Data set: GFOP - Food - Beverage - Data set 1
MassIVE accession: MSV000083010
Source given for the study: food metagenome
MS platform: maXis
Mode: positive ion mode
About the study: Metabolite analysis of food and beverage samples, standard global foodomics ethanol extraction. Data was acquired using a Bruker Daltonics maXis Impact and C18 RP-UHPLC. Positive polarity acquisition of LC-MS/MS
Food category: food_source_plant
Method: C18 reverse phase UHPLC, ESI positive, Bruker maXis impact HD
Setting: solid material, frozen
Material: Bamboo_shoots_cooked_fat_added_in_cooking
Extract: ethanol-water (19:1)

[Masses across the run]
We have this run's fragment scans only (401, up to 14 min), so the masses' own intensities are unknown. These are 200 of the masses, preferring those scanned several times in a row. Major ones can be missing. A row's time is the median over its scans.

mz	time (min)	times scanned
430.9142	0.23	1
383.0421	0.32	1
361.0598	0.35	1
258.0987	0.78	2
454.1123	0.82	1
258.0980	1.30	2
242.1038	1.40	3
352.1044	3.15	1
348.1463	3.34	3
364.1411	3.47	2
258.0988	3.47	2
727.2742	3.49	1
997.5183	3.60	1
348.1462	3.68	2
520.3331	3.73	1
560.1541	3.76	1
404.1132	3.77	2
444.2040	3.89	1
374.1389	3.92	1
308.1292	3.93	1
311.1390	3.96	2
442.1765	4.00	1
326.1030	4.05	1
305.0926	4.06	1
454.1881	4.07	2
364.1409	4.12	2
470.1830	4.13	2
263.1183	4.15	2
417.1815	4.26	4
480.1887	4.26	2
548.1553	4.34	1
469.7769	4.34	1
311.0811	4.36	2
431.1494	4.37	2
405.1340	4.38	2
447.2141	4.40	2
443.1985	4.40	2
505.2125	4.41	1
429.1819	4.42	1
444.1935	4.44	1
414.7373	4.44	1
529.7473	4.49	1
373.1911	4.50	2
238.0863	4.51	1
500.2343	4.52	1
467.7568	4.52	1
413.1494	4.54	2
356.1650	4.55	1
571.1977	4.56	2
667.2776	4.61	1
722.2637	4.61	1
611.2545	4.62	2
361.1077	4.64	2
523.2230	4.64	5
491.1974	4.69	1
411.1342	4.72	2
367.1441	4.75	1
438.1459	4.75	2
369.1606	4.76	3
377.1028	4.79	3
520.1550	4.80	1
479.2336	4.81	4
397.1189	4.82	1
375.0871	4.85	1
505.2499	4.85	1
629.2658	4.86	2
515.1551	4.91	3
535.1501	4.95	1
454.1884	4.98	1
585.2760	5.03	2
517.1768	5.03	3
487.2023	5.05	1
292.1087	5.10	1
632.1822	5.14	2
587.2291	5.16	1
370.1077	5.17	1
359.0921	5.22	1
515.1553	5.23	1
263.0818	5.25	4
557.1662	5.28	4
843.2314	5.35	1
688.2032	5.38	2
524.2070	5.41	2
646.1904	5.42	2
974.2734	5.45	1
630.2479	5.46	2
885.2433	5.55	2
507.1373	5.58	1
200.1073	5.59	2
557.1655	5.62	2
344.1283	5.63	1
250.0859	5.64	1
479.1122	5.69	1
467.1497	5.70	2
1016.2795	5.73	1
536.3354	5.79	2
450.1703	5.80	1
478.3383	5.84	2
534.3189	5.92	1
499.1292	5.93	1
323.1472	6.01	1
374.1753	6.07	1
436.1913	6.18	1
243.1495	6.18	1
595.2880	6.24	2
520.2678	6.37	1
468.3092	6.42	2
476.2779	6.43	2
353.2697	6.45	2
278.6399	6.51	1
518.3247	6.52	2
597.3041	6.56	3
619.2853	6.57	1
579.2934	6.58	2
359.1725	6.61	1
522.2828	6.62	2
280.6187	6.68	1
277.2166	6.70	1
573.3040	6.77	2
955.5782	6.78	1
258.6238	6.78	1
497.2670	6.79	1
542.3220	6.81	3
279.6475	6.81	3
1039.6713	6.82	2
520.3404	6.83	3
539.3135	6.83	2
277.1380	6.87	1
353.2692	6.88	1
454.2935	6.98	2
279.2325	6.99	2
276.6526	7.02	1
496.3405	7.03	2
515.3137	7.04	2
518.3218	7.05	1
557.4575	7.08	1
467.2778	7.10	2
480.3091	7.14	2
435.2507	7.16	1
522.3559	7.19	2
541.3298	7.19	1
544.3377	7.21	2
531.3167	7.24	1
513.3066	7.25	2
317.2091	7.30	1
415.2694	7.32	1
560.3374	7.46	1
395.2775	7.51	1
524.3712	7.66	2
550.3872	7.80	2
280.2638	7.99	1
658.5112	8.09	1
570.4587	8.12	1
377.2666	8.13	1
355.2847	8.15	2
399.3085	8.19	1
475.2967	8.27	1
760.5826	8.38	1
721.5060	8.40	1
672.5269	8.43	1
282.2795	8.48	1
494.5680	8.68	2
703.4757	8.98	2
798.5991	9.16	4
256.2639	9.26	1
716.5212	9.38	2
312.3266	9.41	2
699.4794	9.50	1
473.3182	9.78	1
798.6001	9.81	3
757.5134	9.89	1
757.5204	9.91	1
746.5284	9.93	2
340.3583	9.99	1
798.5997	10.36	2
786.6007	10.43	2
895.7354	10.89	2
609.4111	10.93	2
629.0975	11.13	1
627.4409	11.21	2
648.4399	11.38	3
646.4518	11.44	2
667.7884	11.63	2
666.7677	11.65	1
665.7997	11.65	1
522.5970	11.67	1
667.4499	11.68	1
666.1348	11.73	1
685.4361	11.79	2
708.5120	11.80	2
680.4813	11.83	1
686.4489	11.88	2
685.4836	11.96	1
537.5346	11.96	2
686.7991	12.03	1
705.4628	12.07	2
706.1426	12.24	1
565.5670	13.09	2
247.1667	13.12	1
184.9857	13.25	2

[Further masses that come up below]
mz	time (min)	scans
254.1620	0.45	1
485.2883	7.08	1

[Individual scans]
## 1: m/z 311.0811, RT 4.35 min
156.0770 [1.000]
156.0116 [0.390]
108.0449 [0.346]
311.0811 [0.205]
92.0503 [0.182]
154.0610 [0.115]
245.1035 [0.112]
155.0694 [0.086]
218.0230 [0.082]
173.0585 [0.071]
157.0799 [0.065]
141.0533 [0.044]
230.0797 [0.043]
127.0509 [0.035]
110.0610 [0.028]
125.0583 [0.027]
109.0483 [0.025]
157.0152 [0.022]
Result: Assigned ions: 156.0770 C6H10N3O2+, 156.0116 C6H6NO2S+. [M+H]+ of C12H14N4O4S, probably Sulfadimethoxine, COc1cc(NS(=O)(=O)c2ccc(N)cc2)nc(OC)n1. Class: Benzene and substituted derivatives.
Chance of each structure for C12H14N4O4S [M+H]+: Sulfadimethoxine, COc1cc(NS(=O)(=O)c2ccc(N)cc2)nc(OC)n1 (79%); sulphamoprine, COc1cc(OC)nc(NS(=O)(=O)c2ccc(N)cc2)n1 (9%); Sulfadoxine, COc1ncnc(NS(=O)(=O)c2ccc(N)cc2)c1OC (5%); not listed (7%)

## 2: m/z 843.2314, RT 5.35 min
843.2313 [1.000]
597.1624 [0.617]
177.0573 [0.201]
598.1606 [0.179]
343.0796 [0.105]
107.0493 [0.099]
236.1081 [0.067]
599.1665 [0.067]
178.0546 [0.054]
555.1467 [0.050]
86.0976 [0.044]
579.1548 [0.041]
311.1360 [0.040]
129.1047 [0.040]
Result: Assigned ions: 597.1624 C30H29O13+, 579.1548 C21H32NaO17+, 343.0796 C16H16NaO7+, 107.0493 C7H7O+. [M+Na]+ of C38H44O20; a weak lead is COc1cc(C=CC(=O)OCC2OC(COC(C)=O)(OC3OC(COC(C)=O)C(O)C(O)C3OC(C)=O)C(OC(=O)C=Cc3ccc(O)c(OC)c3)C2O)ccc1O or something close to it. Class: Carboxylic acids and derivatives.
Chance of each structure for C38H44O20 [M+Na]+: COc1cc(C=CC(=O)OCC2OC(COC(C)=O)(OC3OC(COC(C)=O)C(O)C(O)C3OC(C)=O)C(OC(=O)C=Cc3ccc(O)c(OC)c3)C2O)ccc1O (8%); COc1cc(C=CC(=O)OCC2OC(CO)(OC3OC(COC(C)=O)C(O)C(O)C3OC(C)=O)C(OC(=O)C=Cc3ccc(O)c(OC)c3)C2OC(C)=O)ccc1O (in silico) (6%); COc1cc(C=CC(=O)OCC2OC(CO)(OC3OC(COC(C)=O)C(O)C(OC(C)=O)C3O)C(OC(=O)C=Cc3ccc(O)c(OC)c3)C2OC(C)=O)ccc1O (in silico) (3%); not listed (83%)

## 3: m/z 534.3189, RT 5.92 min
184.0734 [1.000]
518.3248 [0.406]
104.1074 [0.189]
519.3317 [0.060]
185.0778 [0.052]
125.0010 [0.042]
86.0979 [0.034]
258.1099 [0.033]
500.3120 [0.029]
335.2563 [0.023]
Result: Fragment formulas: 184.0734 C5H15NO4P+, 125.0010 C2H6O4P+, 104.1074 C5H14NO+. A weak lead: PC 18:2, C26H48NO8P, [M+H]+.

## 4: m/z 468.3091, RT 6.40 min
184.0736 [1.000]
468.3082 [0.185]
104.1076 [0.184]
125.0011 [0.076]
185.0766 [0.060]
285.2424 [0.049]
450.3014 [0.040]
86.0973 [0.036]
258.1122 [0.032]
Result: Assigned ions: 184.0736 C5H15NO4P+, 104.1076 C5H14NO+. Level 3: LPC 14:0 | C22H46NO7P | [M+H]+.

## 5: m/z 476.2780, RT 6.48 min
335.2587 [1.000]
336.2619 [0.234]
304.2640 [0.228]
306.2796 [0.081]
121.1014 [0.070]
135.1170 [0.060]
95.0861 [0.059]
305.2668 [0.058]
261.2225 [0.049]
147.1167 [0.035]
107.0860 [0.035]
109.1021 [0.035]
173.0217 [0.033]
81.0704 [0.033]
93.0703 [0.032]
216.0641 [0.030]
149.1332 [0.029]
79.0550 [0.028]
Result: Lipid: LPE 18:3 (C23H42NO7P, [M+H]+).

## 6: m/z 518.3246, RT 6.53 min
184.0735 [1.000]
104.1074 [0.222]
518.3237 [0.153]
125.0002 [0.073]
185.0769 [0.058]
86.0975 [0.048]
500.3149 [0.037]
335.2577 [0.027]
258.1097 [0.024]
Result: Assigned product ions: 184.0735 C5H15NO4P+, 104.1074 C5H14NO+. Level 3: LPC 18:3 | C26H48NO7P | [M+H]+.

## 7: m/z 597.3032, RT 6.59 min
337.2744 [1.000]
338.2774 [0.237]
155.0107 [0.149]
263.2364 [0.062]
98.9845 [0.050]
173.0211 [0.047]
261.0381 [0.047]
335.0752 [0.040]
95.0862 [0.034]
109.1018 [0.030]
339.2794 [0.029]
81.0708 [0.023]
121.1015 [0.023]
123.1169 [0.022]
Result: Assigned ions: 337.2744 C21H37O3+, 155.0107 C3H8O5P+. A weak lead: LPI 18:2, C27H49O12P, [M+H]+.

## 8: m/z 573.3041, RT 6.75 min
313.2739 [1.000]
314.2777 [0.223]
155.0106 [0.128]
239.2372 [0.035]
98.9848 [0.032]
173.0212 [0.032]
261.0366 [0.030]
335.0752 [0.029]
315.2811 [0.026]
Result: Likely the lipid LPI 16:0 (C25H49O12P, [M+H]+).

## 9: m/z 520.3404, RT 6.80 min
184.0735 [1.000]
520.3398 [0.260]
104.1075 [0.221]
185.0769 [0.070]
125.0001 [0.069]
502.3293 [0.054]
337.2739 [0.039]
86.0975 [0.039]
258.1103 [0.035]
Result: Assigned product ions: 184.0735 C5H15NO4P+, 104.1075 C5H14NO+. LPC 18:2, C26H50NO7P, [M+H]+; lysophosphatidylcholine by its class-specific fragments.

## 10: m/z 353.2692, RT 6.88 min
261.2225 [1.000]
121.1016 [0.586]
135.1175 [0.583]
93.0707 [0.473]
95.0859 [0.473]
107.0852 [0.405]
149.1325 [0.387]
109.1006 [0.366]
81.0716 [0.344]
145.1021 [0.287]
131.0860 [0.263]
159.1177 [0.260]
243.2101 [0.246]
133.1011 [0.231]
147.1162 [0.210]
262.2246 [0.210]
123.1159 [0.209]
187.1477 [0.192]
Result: Fragments: 261.2225 C18H29O+, 135.1175 C10H15+, 121.1016 C9H13+, 107.0852 C8H11+, 95.0859 C7H11+, 93.0707 C7H9+. [M+H]+ of MG 18:3, C21H36O4.

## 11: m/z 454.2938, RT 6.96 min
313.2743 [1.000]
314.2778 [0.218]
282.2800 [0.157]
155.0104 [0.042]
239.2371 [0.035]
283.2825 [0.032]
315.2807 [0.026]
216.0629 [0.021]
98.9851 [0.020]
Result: Assigned ions: 313.2743 C19H37O3+, 282.2800 C18H36NO+, 155.0104 C3H8O5P+. LPE 16:0, C21H44NO7P, [M+H]+; lysophosphatidylethanolamine by its class-specific fragments.

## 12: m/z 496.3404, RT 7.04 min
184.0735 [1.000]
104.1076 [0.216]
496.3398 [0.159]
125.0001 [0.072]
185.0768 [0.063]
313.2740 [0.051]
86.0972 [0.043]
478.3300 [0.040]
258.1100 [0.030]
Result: Fragments: 184.0735 C5H15NO4P+, 104.1076 C5H14NO+. Lipid: LPC 16:0 (C24H50NO7P, [M+H]+). Branching and the place of the chain on the backbone are not determined.

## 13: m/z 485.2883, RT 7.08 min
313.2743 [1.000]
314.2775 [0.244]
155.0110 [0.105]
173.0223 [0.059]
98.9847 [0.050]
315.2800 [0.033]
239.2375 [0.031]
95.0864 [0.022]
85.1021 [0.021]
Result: Peaks explained: 313.2743 C19H37O3+, 155.0110 C3H8O5P+. LPG 16:0, C22H45O9P, [M+H]+ (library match).

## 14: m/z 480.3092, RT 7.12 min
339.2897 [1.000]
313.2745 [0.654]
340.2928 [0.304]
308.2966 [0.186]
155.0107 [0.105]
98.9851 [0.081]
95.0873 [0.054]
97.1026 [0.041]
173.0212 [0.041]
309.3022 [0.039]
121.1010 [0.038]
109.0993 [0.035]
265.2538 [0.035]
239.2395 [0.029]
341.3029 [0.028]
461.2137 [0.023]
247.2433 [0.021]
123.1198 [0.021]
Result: Assigned ions: 339.2897 C21H39O3+, 313.2745 C19H37O3+, 308.2966 C20H38NO+, 173.0212 C3H10O6P+, 155.0107 C3H8O5P+, 98.9851 H4O4P+. [M+H]+ of LPE 18:1, C23H46NO7P (rule-based lipid annotation).

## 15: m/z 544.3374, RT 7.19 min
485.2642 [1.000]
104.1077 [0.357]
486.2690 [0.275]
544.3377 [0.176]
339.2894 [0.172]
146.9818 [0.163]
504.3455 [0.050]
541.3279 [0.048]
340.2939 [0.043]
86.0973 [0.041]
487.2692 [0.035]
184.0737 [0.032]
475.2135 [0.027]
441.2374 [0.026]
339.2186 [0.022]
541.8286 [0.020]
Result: Assigned ions: 485.2642 C23H43NaO7P+, 339.2894 C19H40NaO3+, 146.9818 C2H5NaO4P+, 104.1077 C5H14NO+. Tentative: LPC 18:1 (C26H52NO7P, [M+Na]+).

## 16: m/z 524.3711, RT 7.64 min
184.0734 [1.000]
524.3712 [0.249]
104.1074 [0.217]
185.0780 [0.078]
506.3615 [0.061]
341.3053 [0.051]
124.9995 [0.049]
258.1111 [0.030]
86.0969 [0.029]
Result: Fragments: 506.3615 C26H53NO6P+, 341.3053 C21H41O3+, 184.0734 C5H15NO4P+, 104.1074 C5H14NO+. LPC 18:0, C26H54NO7P, [M+H]+; lysophosphatidylcholine by its class-specific fragments.

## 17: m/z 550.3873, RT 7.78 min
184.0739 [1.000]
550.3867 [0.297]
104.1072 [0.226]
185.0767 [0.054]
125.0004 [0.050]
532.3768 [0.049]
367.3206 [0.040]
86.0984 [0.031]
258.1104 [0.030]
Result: Assigned product ions: 532.3768 C28H55NO6P+, 184.0739 C5H15NO4P+, 125.0004 C2H6O4P+, 104.1072 C5H14NO+. [M+H]+ of LPC 20:1, C28H56NO7P (rule-based lipid annotation). Double-bond position and branching are not determined.

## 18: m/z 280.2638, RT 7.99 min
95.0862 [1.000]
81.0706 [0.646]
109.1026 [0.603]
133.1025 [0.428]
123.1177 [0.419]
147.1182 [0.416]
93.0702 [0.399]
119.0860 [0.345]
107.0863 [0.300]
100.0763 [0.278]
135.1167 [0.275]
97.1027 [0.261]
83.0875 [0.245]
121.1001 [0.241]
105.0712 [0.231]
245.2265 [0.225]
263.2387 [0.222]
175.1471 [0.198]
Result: Peaks explained: 95.0862 C7H11+, 81.0706 C6H9+. A weak lead: FA 18:2 amide, C18H33NO, [M+H]+.

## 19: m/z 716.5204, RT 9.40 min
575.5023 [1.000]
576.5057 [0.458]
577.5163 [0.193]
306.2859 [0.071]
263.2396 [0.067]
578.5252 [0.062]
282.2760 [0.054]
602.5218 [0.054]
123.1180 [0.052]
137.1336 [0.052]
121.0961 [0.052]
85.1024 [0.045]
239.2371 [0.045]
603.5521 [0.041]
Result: Assigned ions: 137.1336 C10H17+, 123.1180 C9H15+, 85.1024 C6H13+. Lipid: PE 34:2 (C39H74NO8P, [M+H]+).

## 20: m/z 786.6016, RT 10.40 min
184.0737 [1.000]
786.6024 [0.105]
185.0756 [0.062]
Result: Fragments are those of a phosphatidylcholine. Mass fits PC 36:2, C44H84NO8P, as [M+H]+.

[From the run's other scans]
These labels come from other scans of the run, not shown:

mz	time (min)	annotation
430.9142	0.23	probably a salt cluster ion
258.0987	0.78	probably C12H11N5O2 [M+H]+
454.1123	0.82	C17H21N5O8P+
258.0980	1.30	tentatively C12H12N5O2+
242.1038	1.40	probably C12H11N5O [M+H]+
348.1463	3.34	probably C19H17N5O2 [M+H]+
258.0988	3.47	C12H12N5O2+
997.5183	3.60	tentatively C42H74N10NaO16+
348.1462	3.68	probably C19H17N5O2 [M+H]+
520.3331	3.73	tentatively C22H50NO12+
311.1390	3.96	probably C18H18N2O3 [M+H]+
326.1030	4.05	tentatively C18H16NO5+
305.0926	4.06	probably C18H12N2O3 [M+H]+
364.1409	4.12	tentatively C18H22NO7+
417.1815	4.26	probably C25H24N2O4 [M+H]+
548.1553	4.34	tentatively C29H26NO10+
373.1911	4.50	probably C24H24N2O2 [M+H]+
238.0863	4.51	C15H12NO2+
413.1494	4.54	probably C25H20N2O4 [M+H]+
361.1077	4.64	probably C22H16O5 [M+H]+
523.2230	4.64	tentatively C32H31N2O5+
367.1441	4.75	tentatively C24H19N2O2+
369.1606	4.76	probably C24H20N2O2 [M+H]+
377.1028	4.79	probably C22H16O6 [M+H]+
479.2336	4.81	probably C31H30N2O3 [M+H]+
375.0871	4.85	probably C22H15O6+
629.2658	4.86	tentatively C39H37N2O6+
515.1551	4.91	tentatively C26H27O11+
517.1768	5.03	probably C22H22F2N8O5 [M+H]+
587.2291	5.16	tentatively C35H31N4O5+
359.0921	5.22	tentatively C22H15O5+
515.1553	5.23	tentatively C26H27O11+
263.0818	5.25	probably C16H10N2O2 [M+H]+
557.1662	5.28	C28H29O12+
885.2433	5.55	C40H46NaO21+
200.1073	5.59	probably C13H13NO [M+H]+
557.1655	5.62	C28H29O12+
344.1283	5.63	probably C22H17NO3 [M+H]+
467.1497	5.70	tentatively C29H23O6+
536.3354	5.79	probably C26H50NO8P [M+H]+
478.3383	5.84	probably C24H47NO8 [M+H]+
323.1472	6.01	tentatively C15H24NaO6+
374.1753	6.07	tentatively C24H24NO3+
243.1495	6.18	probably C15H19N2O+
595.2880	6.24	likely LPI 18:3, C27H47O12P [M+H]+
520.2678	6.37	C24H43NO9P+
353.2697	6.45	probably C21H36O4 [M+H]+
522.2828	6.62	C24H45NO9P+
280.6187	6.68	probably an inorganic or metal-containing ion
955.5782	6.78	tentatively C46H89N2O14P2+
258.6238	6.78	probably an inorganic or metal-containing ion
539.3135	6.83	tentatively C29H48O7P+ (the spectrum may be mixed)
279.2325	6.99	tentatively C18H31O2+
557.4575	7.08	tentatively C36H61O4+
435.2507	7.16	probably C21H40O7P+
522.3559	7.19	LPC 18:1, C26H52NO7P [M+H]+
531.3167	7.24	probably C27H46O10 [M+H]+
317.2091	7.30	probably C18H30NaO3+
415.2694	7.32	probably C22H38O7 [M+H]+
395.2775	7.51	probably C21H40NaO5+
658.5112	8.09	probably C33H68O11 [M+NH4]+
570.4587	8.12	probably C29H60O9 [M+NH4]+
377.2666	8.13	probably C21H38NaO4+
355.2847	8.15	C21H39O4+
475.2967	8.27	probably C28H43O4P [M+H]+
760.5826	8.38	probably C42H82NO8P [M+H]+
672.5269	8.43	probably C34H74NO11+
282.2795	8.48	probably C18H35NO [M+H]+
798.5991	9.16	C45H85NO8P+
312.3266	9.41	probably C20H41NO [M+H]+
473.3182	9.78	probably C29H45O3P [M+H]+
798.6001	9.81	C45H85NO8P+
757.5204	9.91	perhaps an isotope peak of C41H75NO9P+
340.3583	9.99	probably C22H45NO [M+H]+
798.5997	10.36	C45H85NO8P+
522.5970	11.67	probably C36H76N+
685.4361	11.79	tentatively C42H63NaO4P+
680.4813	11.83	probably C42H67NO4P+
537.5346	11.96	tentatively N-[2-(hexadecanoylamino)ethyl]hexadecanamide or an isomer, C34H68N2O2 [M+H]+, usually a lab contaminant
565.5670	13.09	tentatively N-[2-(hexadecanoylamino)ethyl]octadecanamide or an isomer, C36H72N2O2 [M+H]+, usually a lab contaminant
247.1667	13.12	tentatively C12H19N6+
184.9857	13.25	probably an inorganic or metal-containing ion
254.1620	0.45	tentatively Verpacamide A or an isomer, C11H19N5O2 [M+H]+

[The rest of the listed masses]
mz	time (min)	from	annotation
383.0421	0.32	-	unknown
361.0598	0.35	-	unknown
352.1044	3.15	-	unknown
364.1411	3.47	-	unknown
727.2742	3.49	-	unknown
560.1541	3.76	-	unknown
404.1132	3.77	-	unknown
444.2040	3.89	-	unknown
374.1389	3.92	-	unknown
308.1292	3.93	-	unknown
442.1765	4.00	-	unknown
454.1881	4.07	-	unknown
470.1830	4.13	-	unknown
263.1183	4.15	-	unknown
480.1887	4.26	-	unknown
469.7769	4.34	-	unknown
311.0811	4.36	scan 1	likely Sulfadimethoxine, C12H14N4O4S [M+H]+, often an added standard
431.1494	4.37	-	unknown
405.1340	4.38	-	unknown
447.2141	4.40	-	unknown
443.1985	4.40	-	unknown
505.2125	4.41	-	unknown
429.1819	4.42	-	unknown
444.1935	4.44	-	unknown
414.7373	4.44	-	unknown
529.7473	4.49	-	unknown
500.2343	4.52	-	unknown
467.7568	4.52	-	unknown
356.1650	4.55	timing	probably [M+H-NH3]+ of the molecule that gives 373.1911 (C24H24N2O2)
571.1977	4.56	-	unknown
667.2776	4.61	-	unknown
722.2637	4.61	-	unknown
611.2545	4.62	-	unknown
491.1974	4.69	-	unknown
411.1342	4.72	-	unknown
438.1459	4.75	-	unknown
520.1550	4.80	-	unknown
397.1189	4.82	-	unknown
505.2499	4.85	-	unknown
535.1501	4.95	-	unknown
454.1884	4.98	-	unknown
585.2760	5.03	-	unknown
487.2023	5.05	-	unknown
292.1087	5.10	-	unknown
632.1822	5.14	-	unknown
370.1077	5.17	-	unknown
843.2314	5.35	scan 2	tentatively COc1cc(C=CC(=O)OCC2OC(COC(C)=O)(OC3OC(COC(C)=O)C(O)C(O)C3OC(C)=O)C(OC(=O)C=Cc3ccc(O)c(OC)c3)C2O)ccc1O or an isomer, C38H44O20 [M+Na]+
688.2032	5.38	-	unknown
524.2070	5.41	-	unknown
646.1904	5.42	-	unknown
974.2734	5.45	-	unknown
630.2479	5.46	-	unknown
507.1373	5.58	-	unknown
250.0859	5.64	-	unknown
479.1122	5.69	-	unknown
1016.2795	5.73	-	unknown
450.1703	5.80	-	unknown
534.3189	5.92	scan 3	tentatively PC 18:2, C26H48NO8P [M+H]+
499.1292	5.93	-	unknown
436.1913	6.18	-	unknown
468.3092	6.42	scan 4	LPC 14:0, C22H46NO7P [M+H]+
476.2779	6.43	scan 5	LPE 18:3, C23H42NO7P [M+H]+
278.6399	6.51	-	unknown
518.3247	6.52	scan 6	LPC 18:3, C26H48NO7P [M+H]+
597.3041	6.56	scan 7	tentatively LPI 18:2, C27H49O12P [M+H]+
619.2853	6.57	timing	probably [M+Na]+ of the molecule that gives 597.3041 (tentatively LPI 18:2)
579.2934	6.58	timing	probably [M+H-H2O]+ of the molecule that gives 597.3041 (tentatively LPI 18:2)
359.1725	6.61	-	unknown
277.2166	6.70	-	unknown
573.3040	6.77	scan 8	likely LPI 16:0, C25H49O12P [M+H]+
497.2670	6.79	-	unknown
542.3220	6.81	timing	probably [M+Na]+ of the molecule that gives 520.3404 (LPC 18:2)
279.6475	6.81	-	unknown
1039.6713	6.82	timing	probably [2M+H]+ of the molecule that gives 520.3404 (LPC 18:2)
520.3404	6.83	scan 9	LPC 18:2, C26H50NO7P [M+H]+
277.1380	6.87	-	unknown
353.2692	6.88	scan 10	MG 18:3, C21H36O4 [M+H]+
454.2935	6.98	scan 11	LPE 16:0, C21H44NO7P [M+H]+
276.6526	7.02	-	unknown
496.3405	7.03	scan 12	LPC 16:0, C24H50NO7P [M+H]+
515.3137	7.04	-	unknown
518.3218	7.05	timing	probably [M+Na]+ of the molecule that gives 496.3405 (LPC 16:0)
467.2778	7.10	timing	probably [M+H-H2O]+ of the molecule that gives 485.2883 (putatively LPG 16:0)
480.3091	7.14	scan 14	LPE 18:1, C23H46NO7P [M+H]+
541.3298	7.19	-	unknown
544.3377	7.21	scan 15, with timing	probably [M+Na]+ of the molecule that gives 522.3559 (LPC 18:1)
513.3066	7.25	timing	probably [M+H-H2O]+ of the molecule that gives 531.3167 (C27H46O10)
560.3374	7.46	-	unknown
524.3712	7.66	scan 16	LPC 18:0, C26H54NO7P [M+H]+
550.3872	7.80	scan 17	LPC 20:1, C28H56NO7P [M+H]+
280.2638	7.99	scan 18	tentatively FA 18:2 amide, C18H33NO [M+H]+
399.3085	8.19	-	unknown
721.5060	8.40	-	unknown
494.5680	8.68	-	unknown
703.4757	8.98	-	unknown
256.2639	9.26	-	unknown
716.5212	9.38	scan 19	PE 34:2, C39H74NO8P [M+H]+
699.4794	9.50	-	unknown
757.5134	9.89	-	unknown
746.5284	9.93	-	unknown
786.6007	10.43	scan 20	PC 36:2, C44H84NO8P [M+H]+
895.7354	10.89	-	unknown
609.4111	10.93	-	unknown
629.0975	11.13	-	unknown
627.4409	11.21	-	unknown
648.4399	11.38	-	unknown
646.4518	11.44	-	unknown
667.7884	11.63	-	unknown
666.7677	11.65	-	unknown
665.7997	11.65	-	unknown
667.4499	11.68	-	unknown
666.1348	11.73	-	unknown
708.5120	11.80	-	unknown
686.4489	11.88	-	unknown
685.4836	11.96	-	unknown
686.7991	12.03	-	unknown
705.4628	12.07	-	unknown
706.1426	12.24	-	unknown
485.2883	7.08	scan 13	putatively LPG 16:0, C22H45O9P [M+H]+

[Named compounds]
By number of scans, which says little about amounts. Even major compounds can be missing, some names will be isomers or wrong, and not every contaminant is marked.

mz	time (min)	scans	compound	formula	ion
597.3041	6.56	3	tentatively LPI 18:2	C27H49O12P	[M+H]+
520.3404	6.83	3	LPC 18:2	C26H50NO7P	[M+H]+
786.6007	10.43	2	PC 36:2	C44H84NO8P	[M+H]+
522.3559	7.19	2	LPC 18:1	C26H52NO7P	[M+H]+
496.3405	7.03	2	LPC 16:0	C24H50NO7P	[M+H]+
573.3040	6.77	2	likely LPI 16:0	C25H49O12P	[M+H]+
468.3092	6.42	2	LPC 14:0	C22H46NO7P	[M+H]+
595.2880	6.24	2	likely LPI 18:3	C27H47O12P	[M+H]+
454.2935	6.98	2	LPE 16:0	C21H44NO7P	[M+H]+
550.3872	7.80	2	LPC 20:1	C28H56NO7P	[M+H]+
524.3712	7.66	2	LPC 18:0	C26H54NO7P	[M+H]+
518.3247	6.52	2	LPC 18:3	C26H48NO7P	[M+H]+
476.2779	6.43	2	LPE 18:3	C23H42NO7P	[M+H]+
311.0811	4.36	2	likely Sulfadimethoxine, often an added standard	C12H14N4O4S	[M+H]+
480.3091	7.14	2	LPE 18:1	C23H46NO7P	[M+H]+
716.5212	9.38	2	PE 34:2	C39H74NO8P	[M+H]+
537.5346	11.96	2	tentatively N-[2-(hexadecanoylamino)ethyl]hexadecanamide or an isomer, usually a lab contaminant	C34H68N2O2	[M+H]+
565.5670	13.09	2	tentatively N-[2-(hexadecanoylamino)ethyl]octadecanamide or an isomer, usually a lab contaminant	C36H72N2O2	[M+H]+
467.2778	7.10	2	putatively LPG 16:0	C22H45O9P	probably [M+H-H2O]+
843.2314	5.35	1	tentatively COc1cc(C=CC(=O)OCC2OC(COC(C)=O)(OC3OC(COC(C)=O)C(O)C(O)C3OC(C)=O)C(OC(=O)C=Cc3ccc(O)c(OC)c3)C2O)ccc1O or an isomer	C38H44O20	[M+Na]+
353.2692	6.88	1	MG 18:3	C21H36O4	[M+H]+
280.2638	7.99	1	tentatively FA 18:2 amide	C18H33NO	[M+H]+
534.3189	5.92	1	tentatively PC 18:2	C26H48NO8P	[M+H]+
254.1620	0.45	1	tentatively Verpacamide A or an isomer	C11H19N5O2	[M+H]+